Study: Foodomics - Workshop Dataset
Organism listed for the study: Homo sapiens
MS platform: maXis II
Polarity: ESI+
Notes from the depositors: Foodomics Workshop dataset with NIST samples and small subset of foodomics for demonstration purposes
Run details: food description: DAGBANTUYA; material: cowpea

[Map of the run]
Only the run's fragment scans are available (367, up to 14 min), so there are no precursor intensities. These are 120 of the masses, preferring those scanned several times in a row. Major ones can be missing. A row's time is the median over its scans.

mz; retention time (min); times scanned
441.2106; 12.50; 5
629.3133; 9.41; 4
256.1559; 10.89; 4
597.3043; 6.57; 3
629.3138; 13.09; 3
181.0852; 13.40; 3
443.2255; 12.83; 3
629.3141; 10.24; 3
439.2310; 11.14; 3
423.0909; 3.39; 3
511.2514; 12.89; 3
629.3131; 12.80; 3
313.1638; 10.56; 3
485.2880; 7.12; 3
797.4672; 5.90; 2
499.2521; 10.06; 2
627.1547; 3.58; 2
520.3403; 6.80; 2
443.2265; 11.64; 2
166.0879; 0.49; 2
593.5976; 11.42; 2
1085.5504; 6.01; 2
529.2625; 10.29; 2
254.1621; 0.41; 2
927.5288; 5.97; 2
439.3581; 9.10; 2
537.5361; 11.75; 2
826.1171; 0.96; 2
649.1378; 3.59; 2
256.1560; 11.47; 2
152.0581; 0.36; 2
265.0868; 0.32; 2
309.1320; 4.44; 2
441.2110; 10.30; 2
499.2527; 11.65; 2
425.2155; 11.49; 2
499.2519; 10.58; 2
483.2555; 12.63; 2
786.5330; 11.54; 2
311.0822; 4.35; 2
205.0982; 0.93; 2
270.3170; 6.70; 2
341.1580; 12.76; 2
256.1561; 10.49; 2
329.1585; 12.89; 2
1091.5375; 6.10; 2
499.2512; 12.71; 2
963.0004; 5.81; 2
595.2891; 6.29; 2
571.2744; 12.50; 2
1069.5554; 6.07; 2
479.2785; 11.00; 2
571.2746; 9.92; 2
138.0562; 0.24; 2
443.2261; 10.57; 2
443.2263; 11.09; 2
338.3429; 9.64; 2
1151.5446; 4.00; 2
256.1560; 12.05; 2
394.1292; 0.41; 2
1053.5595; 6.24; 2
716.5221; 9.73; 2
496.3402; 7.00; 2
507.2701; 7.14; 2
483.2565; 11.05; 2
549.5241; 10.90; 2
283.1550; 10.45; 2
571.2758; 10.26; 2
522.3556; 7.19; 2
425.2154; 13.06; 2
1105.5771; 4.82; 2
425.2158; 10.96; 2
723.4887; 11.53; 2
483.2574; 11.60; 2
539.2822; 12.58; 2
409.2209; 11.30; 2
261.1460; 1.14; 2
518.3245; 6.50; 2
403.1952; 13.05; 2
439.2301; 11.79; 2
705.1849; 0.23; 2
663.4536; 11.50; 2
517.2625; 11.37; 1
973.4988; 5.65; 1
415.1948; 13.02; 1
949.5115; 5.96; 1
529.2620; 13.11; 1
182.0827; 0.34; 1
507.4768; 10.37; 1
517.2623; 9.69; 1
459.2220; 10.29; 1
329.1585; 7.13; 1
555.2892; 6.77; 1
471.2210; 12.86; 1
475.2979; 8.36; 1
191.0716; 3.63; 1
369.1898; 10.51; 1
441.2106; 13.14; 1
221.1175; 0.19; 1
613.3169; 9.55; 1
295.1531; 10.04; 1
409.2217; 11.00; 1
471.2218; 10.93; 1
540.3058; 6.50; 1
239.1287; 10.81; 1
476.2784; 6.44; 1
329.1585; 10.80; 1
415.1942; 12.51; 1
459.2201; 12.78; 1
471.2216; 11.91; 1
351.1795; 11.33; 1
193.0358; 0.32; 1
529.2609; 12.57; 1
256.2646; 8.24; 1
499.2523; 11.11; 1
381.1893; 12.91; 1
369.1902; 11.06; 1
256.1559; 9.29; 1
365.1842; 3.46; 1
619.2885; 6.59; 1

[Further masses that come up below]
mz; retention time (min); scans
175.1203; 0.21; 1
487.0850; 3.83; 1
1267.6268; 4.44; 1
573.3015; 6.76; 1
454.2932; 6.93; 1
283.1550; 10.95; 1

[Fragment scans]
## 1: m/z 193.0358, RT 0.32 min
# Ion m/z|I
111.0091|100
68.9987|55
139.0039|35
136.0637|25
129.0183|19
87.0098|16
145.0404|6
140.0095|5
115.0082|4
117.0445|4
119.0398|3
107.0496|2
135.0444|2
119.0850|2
Neutral formula C6H8O7 ([M+H]+); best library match Citric acid, SMILES O=C(O)CC(O)(CC(=O)O)C(=O)O.
Fragment ions: 68.9987: C3HO2+; 87.0098: C3H3O3+; 111.0091: C5H3O3+; 129.0183: C5H5O4+

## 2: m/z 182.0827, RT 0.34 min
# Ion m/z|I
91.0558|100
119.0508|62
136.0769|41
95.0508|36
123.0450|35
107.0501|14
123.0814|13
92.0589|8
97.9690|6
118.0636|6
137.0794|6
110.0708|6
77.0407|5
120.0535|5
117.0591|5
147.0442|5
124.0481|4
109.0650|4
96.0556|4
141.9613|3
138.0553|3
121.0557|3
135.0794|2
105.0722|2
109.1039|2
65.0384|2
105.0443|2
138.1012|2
[M+H]+ of Tyrosine (C9H11NO3); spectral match. NC(Cc1ccc(O)cc1)C(=O)O A positional isomer or stereoisomer could give the same spectrum.
Fragment ions: 77.0407: C6H5+ phenyl; 91.0558: C7H7+ benzyl/tropylium; 95.0508: C6H7O+; 107.0501: C7H7O+ hydroxybenzyl; 119.0508: C8H7O+; 136.0769: C8H10NO+ tyrosine immonium

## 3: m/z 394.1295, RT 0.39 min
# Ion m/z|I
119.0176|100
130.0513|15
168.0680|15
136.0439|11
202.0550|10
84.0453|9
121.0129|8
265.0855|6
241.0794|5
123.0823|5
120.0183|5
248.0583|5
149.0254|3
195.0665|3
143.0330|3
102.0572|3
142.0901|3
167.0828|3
[M+H]+ of C14H23N3O8S, probably CSCC(NC(=O)CCC(NC(=O)CCC(N)C(=O)O)C(=O)O)C(=O)O. Class: Carboxylic acids and derivatives.
Chance of each structure for C14H23N3O8S [M+H]+: CSCC(NC(=O)CCC(NC(=O)CCC(N)C(=O)O)C(=O)O)C(=O)O: 76%; something else: 24%
Fragment ions: 84.0453: C4H6NO+; 119.0176: C4H7O2S+; 130.0513: C5H8NO3+; 136.0439: C4H10NO2S+; 168.0680: C8H10NO3+; 202.0550: C8H12NO3S+

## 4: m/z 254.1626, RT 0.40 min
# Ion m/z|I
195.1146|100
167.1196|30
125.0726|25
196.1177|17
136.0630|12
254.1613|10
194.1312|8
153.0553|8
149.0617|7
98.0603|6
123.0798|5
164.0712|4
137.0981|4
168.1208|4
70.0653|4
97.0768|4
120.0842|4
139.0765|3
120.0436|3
[M+H]+ of C11H19N5O2; a weak lead is Verpacamide A, NC(N)=NCCCC1NC(=O)C2CCCN2C1=O or something close to it.
Fragment ions: 70.0653: C4H8N+; 97.0768: C5H9N2+; 98.0603: C5H8NO+; 125.0726: C6H9N2O+; 136.0630: C5H6N5+; 164.0712: C9H10NO2+; 167.1196: C9H15N2O+; 194.1312: C10H16N3O+; 254.1613: C11H20N5O2+ precursor

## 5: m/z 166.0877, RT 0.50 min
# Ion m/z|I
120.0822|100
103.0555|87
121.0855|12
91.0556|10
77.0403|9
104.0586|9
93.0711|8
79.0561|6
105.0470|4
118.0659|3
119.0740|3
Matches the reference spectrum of Phenylalanine. Formula C9H11NO2, ion [M+H]+, structure NC(Cc1ccccc1)C(=O)O.
Fragment ions: 79.0561: C6H7+; 91.0556: C7H7+ benzyl/tropylium; 93.0711: C7H9+; 103.0555: C8H7+; 120.0822: C8H10N+ phenylalanine immonium

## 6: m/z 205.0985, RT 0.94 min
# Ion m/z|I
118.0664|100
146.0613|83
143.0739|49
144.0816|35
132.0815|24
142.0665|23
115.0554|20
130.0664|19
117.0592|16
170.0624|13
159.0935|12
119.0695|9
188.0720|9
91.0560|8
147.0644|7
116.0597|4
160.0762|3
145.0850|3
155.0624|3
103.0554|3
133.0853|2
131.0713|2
Tryptophan, C11H12N2O2, [M+H]+, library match (level 2). SMILES NC(Cc1c[nH]c2ccccc12)C(=O)O A positional isomer or stereoisomer could give the same spectrum.
Fragment ions: 91.0560: C7H7+; 115.0554: C9H7+; 118.0664: C8H8N+; 130.0664: C9H8N+ indolylmethyl (quinolinium); 132.0815: C9H10N+; 142.0665: C10H8N+; 144.0816: C10H10N+; 146.0613: C9H8NO+; 159.0935: C10H11N2+ tryptophan immonium; 170.0624: C11H8NO+; 188.0720: C11H10NO2+

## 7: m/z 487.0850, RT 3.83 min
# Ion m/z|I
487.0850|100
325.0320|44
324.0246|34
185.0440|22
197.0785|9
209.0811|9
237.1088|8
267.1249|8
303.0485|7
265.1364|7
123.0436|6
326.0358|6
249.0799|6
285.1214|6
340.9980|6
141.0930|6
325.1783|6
Likely Hyperoside, O=c1c(OC2OC(CO)C(O)C(O)C2O)c(-c2ccc(O)c(O)c2)oc2cc(O)cc(O)c12 or a close isomer (C21H20O12, [M+Na]+).
Chance of each structure for C21H20O12 [M+Na]+: Hyperoside, O=c1c(OC2OC(CO)C(O)C(O)C2O)c(-c2ccc(O)c(O)c2)oc2cc(O)cc(O)c12: 22%; Isoquercitroside, O=c1c(OC2OC(C(O)CO)C(O)C2O)c(-c2ccc(O)c(O)c2)oc2cc(O)cc(O)c12: 5%; something else: 73%
Fragment ions: 141.0930: C8H13O2+; 185.0440: C6H10NaO5+; 249.0799: C13H13O5+; 303.0485: C13H12NaO7+; 325.0320: C15H10NaO7+; 487.0850: C21H20NaO12+ precursor

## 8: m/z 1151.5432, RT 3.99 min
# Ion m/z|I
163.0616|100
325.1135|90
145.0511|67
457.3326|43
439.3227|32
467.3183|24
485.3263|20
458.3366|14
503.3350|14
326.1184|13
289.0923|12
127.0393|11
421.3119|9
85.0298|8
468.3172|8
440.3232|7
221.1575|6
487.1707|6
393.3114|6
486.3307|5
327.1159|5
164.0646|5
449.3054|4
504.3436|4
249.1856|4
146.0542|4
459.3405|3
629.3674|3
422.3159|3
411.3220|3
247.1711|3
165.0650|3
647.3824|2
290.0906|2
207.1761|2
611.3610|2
[M+H]+ of C54H86O26; a weak lead is CC1(C)CCC2(C(=O)OC3OC(COC4OC(CO)C(O)C(O)C4OC4OC(CO)C(O)C(O)C4O)C(O)C(OC4OC(CO)C(O)C(O)C4O)C3O)C(O)CC3(C)C(=CCC4C5(C)CCC(O)C(C)(C(=O)O)C5CCC43C)C2C1 or something close to it.
Chance of each structure for C54H86O26 [M+H]+: CC1(C)CCC2(C(=O)OC3OC(COC4OC(CO)C(O)C(O)C4OC4OC(CO)C(O)C(O)C4O)C(O)C(OC4OC(CO)C(O)C(O)C4O)C3O)C(O)CC3(C)C(=CCC4C5(C)CCC(O)C(C)(C(=O)O)C5CCC43C)C2C1: 11%; CC1(C)CCC2(C(=O)OC3OC(COC4OC(COC5OC(CO)C(O)C(O)C5O)C(O)C(O)C4O)C(O)C(OC4OC(CO)C(O)C(O)C4O)C3O)C(O)CC3(C)C(=CCC4C5(C)CCC(O)C(C)(C(=O)O)C5CCC43C)C2C1: 3%; something else: 86%
Fragment ions: 85.0298: C4H5O2+; 127.0393: C6H7O3+; 145.0511: C6H9O4+; 163.0616: C6H11O5+; 221.1575: C14H21O2+; 289.0923: C12H17O8+; 421.3119: C29H41O2+; 439.3227: C29H43O3+; 449.3054: C30H41O3+; 457.3326: C29H45O4+; 467.3183: C30H43O4+; 503.3350: C37H43O+

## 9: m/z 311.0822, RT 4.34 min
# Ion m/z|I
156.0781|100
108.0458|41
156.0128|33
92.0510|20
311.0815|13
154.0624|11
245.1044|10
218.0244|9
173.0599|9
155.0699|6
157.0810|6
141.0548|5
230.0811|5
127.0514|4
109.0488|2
[M+H]+ of C12H14N4O4S, probably Sulfadimethoxine, COc1cc(NS(=O)(=O)c2ccc(N)cc2)nc(OC)n1.
Chance of each structure for C12H14N4O4S [M+H]+: Sulfadimethoxine, COc1cc(NS(=O)(=O)c2ccc(N)cc2)nc(OC)n1: 79%; sulphamoprine, COc1cc(OC)nc(NS(=O)(=O)c2ccc(N)cc2)n1: 9%; Sulfadoxine, COc1ncnc(NS(=O)(=O)c2ccc(N)cc2)c1OC: 5%; something else: 7%
Fragment ions: 92.0510: C6H6N+; 108.0458: C6H6NO+; 154.0624: C6H8N3O2+; 156.0128: C6H6NO2S+; 156.0781: C6H10N3O2+; 245.1044: C12H13N4O2+; 311.0815: C12H15N4O4S+ precursor

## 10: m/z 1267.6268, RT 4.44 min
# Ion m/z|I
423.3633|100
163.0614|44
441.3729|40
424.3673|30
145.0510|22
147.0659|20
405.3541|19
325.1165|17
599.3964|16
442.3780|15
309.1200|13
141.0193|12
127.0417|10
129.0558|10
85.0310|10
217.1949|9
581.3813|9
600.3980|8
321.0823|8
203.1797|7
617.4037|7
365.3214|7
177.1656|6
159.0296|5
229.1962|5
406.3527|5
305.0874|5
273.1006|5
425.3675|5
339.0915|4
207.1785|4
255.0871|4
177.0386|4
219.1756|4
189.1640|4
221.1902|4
[M+H]+ of C60H98O28; a weak lead is CC1OC(OC2C(OC3C(OC4CCC5(C)C(CCC6(C)C5CC=C5C7CC(C)(C)CC(OC8OC(CO)C(O)C(O)C8OC8OC(CO)C(O)C(O)C8O)C7(C)CCC56C)C4(C)CO)OC(C(=O)O)C(O)C3O)OC(CO)C(O)C2O)C(O)C(O)C1O or something close to it.
Fragment ions: 85.0310: C4H5O2+; 127.0417: C6H7O3+; 129.0558: C6H9O3+; 141.0193: C6H5O4+; 145.0510: C6H9O4+; 147.0659: C6H11O4+; 159.0296: C6H7O5+; 163.0614: C6H11O5+; 177.1656: C13H21+; 203.1797: C15H23+; 207.1785: C14H23O+; 217.1949: C16H25+; 229.1962: C17H25+; 273.1006: C12H17O7+; 309.1200: C12H21O9+; 325.1165: C12H21O10+; 365.3214: C27H41+; 405.3541: C30H45+; 423.3633: C30H47O+; 441.3729: C30H49O2+

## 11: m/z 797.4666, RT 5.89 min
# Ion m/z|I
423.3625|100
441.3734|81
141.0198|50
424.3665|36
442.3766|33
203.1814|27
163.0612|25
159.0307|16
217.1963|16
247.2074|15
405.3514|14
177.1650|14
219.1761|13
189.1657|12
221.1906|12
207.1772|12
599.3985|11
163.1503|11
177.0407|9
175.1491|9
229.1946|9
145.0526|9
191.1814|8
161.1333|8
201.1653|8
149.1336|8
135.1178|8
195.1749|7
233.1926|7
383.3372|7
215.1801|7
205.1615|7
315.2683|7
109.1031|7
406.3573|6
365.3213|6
[M+H]+ of C42H68O14; a weak lead is Soyasaponin III, CC1(C)CC(O)C2(C)CCC3(C)C(=CCC4C5(C)CCC(OC6OC(C(=O)O)C(O)C(O)C6OC6OC(CO)C(O)C(O)C6O)C(C)(CO)C5CCC43C)C2C1 or something close to it.
Fragment ions: 109.1031: C8H13+; 135.1178: C10H15+; 141.0198: C6H5O4+; 145.0526: C6H9O4+; 149.1336: C11H17+; 159.0307: C6H7O5+; 161.1333: C12H17+; 163.0612: C6H11O5+; 163.1503: C12H19+; 175.1491: C13H19+; 177.0407: C6H9O6+; 177.1650: C13H21+; 189.1657: C14H21+; 191.1814: C14H23+; 195.1749: C13H23O+; 201.1653: C15H21+; 203.1814: C15H23+; 205.1615: C14H21O+; 207.1772: C14H23O+; 215.1801: C16H23+; 217.1963: C16H25+; 219.1761: C15H23O+; 221.1906: C15H25O+; 229.1946: C17H25+; 233.1926: C16H25O+; 247.2074: C17H27O+; 315.2683: C22H35O+; 365.3213: C27H41+; 383.3372: C27H43O+; 405.3514: C30H45+; 423.3625: C30H47O+; 441.3734: C30H49O2+; 599.3985: C36H55O7+

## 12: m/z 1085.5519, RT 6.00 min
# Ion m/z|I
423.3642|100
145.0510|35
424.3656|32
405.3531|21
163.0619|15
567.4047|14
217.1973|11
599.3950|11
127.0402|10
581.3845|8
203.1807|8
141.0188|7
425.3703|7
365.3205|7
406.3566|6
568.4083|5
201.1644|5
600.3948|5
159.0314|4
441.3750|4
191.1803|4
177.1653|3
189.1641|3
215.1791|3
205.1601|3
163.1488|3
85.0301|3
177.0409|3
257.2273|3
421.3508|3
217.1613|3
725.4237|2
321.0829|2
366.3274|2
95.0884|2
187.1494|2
[M+H]+ of C54H84O22; a weak lead is CC1=C(O)C(=O)CC(OC2CC(C)(C)CC3C4=CCC5C6(C)CCC(OC7OC(C(=O)O)C(O)C(O)C7OC7OC(CO)C(O)C(O)C7OC7OC(CO)C(O)C(O)C7O)C(C)(CO)C6CCC5(C)C4(C)CCC23C)O1 or something close to it.
Fragment ions: 127.0402: C6H7O3+; 141.0188: C6H5O4+; 145.0510: C6H9O4+; 159.0314: C6H7O5+; 163.0619: C6H11O5+; 201.1644: C15H21+; 203.1807: C15H23+; 217.1973: C16H25+; 365.3205: C27H41+; 405.3531: C30H45+; 423.3642: C30H47O+; 599.3950: C36H55O7+

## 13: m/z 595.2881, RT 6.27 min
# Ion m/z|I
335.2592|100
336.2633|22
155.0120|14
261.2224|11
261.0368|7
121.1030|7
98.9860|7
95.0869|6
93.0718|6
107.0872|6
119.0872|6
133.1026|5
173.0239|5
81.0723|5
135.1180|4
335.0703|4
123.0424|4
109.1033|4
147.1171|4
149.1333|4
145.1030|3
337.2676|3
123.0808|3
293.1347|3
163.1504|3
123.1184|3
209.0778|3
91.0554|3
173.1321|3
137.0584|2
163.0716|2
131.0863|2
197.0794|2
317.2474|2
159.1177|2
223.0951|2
Likely the lipid LPI 18:3 (C27H47O12P, [M+H]+).
Fragment ions: 81.0723: C6H9+; 93.0718: C7H9+; 95.0869: C7H11+; 98.9860: H4O4P+; 107.0872: C8H11+; 119.0872: C9H11+; 121.1030: C9H13+; 133.1026: C10H13+; 135.1180: C10H15+; 155.0120: C3H8O5P+; 261.2224: C18H29O+; 335.2592: C21H35O3+

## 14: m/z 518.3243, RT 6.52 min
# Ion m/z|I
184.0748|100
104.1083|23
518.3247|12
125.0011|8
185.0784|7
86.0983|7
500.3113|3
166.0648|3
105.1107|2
[M+H]+ of LPC 18:3, C26H48NO7P (rule-based lipid annotation). Double-bond position and branching are not determined.
Fragment ions: 86.0983: C5H12N+; 104.1083: C5H14NO+; 125.0011: C2H6O4P+; 184.0748: C5H15NO4P+; 518.3247: C26H49NO7P+ precursor

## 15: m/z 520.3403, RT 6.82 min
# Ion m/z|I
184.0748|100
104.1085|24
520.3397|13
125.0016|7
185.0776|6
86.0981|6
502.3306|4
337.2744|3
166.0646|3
Level 3: LPC 18:2 | C26H50NO7P | [M+H]+. The chain is known only by its carbons and double bonds.
Fragment ions: 86.0981: C5H12N+; 104.1085: C5H14NO+; 125.0016: C2H6O4P+; 184.0748: C5H15NO4P+; 520.3397: C26H51NO7P+ precursor

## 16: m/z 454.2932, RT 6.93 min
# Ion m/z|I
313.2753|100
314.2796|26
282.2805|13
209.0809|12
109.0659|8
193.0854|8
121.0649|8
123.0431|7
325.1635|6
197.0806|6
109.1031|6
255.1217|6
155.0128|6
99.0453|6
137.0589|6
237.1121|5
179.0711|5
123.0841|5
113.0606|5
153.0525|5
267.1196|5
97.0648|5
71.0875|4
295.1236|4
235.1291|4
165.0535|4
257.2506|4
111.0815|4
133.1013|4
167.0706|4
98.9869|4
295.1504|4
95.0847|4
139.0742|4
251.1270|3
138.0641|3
lysophosphatidylethanolamine; LPE 16:0; C21H44NO7P; [M+H]+. The spectrum gives chain length, not branching or attachment site.
Fragment ions: 71.0875: C5H11+; 97.0648: C6H9O+; 99.0453: C5H7O2+; 109.0659: C7H9O+; 109.1031: C8H13+; 113.0606: C6H9O2+; 121.0649: C8H9O+; 257.2506: C16H33O2+; 282.2805: C18H36NO+; 313.2753: C19H37O3+

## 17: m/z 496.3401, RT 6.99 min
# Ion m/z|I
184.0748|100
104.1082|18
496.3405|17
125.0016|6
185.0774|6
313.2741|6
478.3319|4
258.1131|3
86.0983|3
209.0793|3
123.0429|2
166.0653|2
Level 3: LPC 16:0 | C24H50NO7P | [M+H]+. Branching and the place of the chain on the backbone are not determined.
Fragment ions: 104.1082: C5H14NO+; 125.0016: C2H6O4P+; 184.0748: C5H15NO4P+; 313.2741: C19H37O3+; 496.3405: C24H51NO7P+ precursor

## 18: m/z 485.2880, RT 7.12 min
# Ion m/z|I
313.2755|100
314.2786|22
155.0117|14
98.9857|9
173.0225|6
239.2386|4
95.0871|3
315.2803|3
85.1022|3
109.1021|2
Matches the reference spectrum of LPG 16:0: C22H45O9P, ion [M+H]+. Branching and the place of the chain on the backbone are not determined.
Fragment ions: 109.1021: C8H13+; 155.0117: C3H8O5P+; 173.0225: C3H10O6P+; 239.2386: C16H31O+; 313.2755: C19H37O3+

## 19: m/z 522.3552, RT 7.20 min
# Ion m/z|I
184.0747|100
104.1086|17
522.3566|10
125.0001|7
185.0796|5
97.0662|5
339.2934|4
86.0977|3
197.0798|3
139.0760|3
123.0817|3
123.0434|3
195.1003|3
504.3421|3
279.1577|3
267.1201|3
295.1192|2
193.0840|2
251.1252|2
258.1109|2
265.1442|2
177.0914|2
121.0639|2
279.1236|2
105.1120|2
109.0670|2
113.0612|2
Fragments are those of a lysophosphatidylcholine. Mass fits LPC 18:1, C26H52NO7P, as [M+H]+. The chain is known only by its carbons and double bonds.
Fragment ions: 97.0662: C6H9O+; 104.1086: C5H14NO+; 125.0001: C2H6O4P+; 184.0747: C5H15NO4P+; 339.2934: C21H39O3+; 522.3566: C26H53NO7P+ precursor

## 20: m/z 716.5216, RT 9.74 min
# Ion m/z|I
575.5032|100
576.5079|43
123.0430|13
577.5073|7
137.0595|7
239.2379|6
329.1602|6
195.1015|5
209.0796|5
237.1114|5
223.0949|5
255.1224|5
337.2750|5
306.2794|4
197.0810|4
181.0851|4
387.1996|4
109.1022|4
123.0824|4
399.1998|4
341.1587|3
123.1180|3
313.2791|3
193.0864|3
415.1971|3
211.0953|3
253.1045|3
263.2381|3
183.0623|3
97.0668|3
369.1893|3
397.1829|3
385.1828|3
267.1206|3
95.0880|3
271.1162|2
PE 34:2, C39H74NO8P, [M+H]+; phosphatidylethanolamine by its class-specific fragments.
Fragment ions: 239.2379: C16H31O+; 306.2794: C20H36NO+; 337.2750: C21H37O3+

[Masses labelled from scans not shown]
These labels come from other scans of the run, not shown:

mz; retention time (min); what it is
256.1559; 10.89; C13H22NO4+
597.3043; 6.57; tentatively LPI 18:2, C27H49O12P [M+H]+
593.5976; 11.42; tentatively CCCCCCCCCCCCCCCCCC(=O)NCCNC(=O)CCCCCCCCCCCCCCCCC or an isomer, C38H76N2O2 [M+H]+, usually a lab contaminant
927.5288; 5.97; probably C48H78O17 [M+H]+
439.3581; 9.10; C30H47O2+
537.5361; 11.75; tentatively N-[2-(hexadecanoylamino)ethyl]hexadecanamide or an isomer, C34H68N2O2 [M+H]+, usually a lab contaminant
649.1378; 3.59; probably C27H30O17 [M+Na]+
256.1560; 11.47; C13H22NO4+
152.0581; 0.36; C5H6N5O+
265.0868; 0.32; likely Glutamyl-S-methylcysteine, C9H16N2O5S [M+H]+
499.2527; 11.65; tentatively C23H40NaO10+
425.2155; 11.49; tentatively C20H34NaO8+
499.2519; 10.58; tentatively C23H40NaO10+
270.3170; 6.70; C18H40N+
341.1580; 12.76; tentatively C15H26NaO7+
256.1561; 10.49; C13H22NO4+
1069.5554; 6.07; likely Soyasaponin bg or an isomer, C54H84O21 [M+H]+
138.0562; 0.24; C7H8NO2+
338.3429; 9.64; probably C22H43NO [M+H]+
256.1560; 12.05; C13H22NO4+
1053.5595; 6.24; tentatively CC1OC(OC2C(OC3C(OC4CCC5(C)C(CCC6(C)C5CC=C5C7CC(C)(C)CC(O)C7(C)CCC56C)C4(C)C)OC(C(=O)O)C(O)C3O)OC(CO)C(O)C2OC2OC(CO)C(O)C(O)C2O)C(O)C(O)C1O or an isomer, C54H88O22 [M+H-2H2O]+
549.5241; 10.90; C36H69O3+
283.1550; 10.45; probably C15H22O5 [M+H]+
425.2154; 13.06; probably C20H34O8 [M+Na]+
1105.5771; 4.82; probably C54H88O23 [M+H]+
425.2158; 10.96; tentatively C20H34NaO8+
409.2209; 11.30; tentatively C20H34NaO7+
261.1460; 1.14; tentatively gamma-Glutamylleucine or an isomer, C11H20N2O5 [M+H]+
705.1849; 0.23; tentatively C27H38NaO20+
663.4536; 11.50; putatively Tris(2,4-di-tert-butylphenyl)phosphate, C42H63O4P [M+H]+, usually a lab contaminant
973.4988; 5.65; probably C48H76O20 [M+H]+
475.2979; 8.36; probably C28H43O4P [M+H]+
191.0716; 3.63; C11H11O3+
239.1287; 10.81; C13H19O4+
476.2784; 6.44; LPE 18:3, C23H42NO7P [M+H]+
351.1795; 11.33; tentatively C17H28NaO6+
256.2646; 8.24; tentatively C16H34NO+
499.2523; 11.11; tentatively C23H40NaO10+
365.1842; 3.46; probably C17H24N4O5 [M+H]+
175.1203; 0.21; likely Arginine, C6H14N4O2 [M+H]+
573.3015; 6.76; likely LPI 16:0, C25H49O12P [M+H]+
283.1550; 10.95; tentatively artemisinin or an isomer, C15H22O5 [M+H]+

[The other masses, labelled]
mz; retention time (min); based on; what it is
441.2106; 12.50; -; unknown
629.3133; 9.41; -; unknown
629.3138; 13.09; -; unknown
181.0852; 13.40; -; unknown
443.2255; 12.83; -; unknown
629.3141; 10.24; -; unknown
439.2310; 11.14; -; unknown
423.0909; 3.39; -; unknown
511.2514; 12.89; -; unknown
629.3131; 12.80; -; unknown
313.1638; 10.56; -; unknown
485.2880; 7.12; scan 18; putatively LPG 16:0, C22H45O9P [M+H]+
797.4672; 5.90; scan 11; tentatively Soyasaponin III or an isomer, C42H68O14 [M+H]+
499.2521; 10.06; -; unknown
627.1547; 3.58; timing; probably [M+H]+ of the molecule that gives 649.1378 (C27H30O17)
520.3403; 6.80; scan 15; LPC 18:2, C26H50NO7P [M+H]+
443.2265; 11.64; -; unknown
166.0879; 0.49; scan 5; putatively Phenylalanine, C9H11NO2 [M+H]+
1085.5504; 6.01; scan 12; tentatively CC1=C(O)C(=O)CC(OC2CC(C)(C)CC3C4=CCC5C6(C)CCC(OC7OC(C(=O)O)C(O)C(O)C7OC7OC(CO)C(O)C(O)C7OC7OC(CO)C(O)C(O)C7O)C(C)(CO)C6CCC5(C)C4(C)CCC23C)O1 or an isomer, C54H84O22 [M+H]+
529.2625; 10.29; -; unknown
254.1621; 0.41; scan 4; tentatively Verpacamide A or an isomer, C11H19N5O2 [M+H]+
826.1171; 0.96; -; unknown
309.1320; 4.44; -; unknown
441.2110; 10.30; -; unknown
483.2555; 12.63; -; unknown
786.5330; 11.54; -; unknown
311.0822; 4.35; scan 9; likely Sulfadimethoxine, C12H14N4O4S [M+H]+, often an added standard
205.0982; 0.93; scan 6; putatively Tryptophan, C11H12N2O2 [M+H]+
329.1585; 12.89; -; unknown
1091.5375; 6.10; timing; probably [M+Na]+ of the molecule that gives 1069.5554 (likely Soyasaponin bg or an isomer)
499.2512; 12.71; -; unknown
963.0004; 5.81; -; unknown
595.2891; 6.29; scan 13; likely LPI 18:3, C27H47O12P [M+H]+
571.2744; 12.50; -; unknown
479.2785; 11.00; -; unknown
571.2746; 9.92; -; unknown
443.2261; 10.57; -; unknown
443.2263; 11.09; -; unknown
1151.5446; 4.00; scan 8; tentatively CC1(C)CCC2(C(=O)OC3OC(COC4OC(CO)C(O)C(O)C4OC4OC(CO)C(O)C(O)C4O)C(O)C(OC4OC(CO)C(O)C(O)C4O)C3O)C(O)CC3(C)C(=CCC4C5(C)CCC(O)C(C)(C(=O)O)C5CCC43C)C2C1 or an isomer, C54H86O26 [M+H]+
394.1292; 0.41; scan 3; likely CSCC(NC(=O)CCC(NC(=O)CCC(N)C(=O)O)C(=O)O)C(=O)O, C14H23N3O8S [M+H]+
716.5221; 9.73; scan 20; PE 34:2, C39H74NO8P [M+H]+
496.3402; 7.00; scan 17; LPC 16:0, C24H50NO7P [M+H]+
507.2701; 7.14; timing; probably [M+Na]+ of the molecule that gives 485.2880 (putatively LPG 16:0)
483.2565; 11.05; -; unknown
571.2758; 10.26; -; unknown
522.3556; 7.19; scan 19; LPC 18:1, C26H52NO7P [M+H]+
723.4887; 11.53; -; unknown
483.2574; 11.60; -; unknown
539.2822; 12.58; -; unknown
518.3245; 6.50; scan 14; LPC 18:3, C26H48NO7P [M+H]+
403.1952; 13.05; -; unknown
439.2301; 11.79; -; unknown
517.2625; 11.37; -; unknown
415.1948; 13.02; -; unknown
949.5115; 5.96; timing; probably [M+Na]+ of the molecule that gives 927.5288 (C48H78O17)
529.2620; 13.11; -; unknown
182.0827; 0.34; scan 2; putatively Tyrosine, C9H11NO3 [M+H]+
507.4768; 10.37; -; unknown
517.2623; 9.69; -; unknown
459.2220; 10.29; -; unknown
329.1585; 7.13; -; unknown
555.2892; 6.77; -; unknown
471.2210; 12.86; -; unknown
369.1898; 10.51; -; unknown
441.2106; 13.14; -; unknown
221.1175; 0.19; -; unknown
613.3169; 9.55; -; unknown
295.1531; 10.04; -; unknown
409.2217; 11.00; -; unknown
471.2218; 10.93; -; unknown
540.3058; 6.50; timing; probably [M+Na]+ of the molecule that gives 518.3245 (LPC 18:3)
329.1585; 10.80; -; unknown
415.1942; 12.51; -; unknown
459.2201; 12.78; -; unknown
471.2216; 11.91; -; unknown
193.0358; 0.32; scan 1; putatively Citric acid, C6H8O7 [M+H]+
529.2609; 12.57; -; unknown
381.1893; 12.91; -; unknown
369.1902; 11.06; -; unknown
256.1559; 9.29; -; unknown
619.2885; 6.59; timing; probably [M+Na]+ of the molecule that gives 597.3043 (tentatively LPI 18:2)
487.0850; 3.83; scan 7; likely Hyperoside or an isomer, C21H20O12 [M+Na]+
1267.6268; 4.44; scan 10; tentatively CC1OC(OC2C(OC3C(OC4CCC5(C)C(CCC6(C)C5CC=C5C7CC(C)(C)CC(OC8OC(CO)C(O)C(O)C8OC8OC(CO)C(O)C(O)C8O)C7(C)CCC56C)C4(C)CO)OC(C(=O)O)C(O)C3O)OC(CO)C(O)C2O)C(O)C(O)C1O or an isomer, C60H98O28 [M+H]+
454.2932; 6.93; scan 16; LPE 16:0, C21H44NO7P [M+H]+

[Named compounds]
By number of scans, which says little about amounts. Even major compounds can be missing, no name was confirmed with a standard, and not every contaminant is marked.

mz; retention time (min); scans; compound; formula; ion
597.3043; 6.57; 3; tentatively LPI 18:2; C27H49O12P; [M+H]+
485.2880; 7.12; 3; putatively LPG 16:0; C22H45O9P; [M+H]+
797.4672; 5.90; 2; tentatively Soyasaponin III or an isomer; C42H68O14; [M+H]+
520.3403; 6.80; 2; LPC 18:2; C26H50NO7P; [M+H]+
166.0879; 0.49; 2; putatively Phenylalanine; C9H11NO2; [M+H]+
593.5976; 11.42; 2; tentatively CCCCCCCCCCCCCCCCCC(=O)NCCNC(=O)CCCCCCCCCCCCCCCCC or an isomer, usually a lab contaminant; C38H76N2O2; [M+H]+
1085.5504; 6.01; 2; tentatively CC1=C(O)C(=O)CC(OC2CC(C)(C)CC3C4=CCC5C6(C)CCC(OC7OC(C(=O)O)C(O)C(O)C7OC7OC(CO)C(O)C(O)C7OC7OC(CO)C(O)C(O)C7O)C(C)(CO)C6CCC5(C)C4(C)CCC23C)O1 or an isomer; C54H84O22; [M+H]+
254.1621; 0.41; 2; tentatively Verpacamide A or an isomer; C11H19N5O2; [M+H]+
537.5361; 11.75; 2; tentatively N-[2-(hexadecanoylamino)ethyl]hexadecanamide or an isomer, usually a lab contaminant; C34H68N2O2; [M+H]+
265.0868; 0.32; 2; likely Glutamyl-S-methylcysteine; C9H16N2O5S; [M+H]+
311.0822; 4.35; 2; likely Sulfadimethoxine, often an added standard; C12H14N4O4S; [M+H]+
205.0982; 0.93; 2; putatively Tryptophan; C11H12N2O2; [M+H]+
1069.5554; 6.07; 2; likely Soyasaponin bg or an isomer; C54H84O21; [M+H]+
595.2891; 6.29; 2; likely LPI 18:3; C27H47O12P; [M+H]+
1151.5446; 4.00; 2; tentatively CC1(C)CCC2(C(=O)OC3OC(COC4OC(CO)C(O)C(O)C4OC4OC(CO)C(O)C(O)C4O)C(O)C(OC4OC(CO)C(O)C(O)C4O)C3O)C(O)CC3(C)C(=CCC4C5(C)CCC(O)C(C)(C(=O)O)C5CCC43C)C2C1 or an isomer; C54H86O26; [M+H]+
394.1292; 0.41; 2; likely CSCC(NC(=O)CCC(NC(=O)CCC(N)C(=O)O)C(=O)O)C(=O)O; C14H23N3O8S; [M+H]+
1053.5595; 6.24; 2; tentatively CC1OC(OC2C(OC3C(OC4CCC5(C)C(CCC6(C)C5CC=C5C7CC(C)(C)CC(O)C7(C)CCC56C)C4(C)C)OC(C(=O)O)C(O)C3O)OC(CO)C(O)C2OC2OC(CO)C(O)C(O)C2O)C(O)C(O)C1O or an isomer; C54H88O22; [M+H-2H2O]+
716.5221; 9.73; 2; PE 34:2; C39H74NO8P; [M+H]+
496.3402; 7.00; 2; LPC 16:0; C24H50NO7P; [M+H]+
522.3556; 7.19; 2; LPC 18:1; C26H52NO7P; [M+H]+
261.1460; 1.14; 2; tentatively gamma-Glutamylleucine or an isomer; C11H20N2O5; [M+H]+
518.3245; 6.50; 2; LPC 18:3; C26H48NO7P; [M+H]+
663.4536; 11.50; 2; putatively Tris(2,4-di-tert-butylphenyl)phosphate, usually a lab contaminant; C42H63O4P; [M+H]+
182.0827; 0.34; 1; putatively Tyrosine; C9H11NO3; [M+H]+
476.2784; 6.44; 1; LPE 18:3; C23H42NO7P; [M+H]+
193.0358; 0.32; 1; putatively Citric acid; C6H8O7; [M+H]+
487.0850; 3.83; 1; likely Hyperoside or an isomer; C21H20O12; [M+Na]+
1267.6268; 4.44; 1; tentatively CC1OC(OC2C(OC3C(OC4CCC5(C)C(CCC6(C)C5CC=C5C7CC(C)(C)CC(OC8OC(CO)C(O)C(O)C8OC8OC(CO)C(O)C(O)C8O)C7(C)CCC56C)C4(C)CO)OC(C(=O)O)C(O)C3O)OC(CO)C(O)C2O)C(O)C(O)C1O or an isomer; C60H98O28; [M+H]+
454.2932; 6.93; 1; LPE 16:0; C21H44NO7P; [M+H]+
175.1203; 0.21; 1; likely Arginine; C6H14N4O2; [M+H]+
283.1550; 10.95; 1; tentatively artemisinin or an isomer; C15H22O5; [M+H]+
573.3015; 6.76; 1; likely LPI 16:0; C25H49O12P; [M+H]+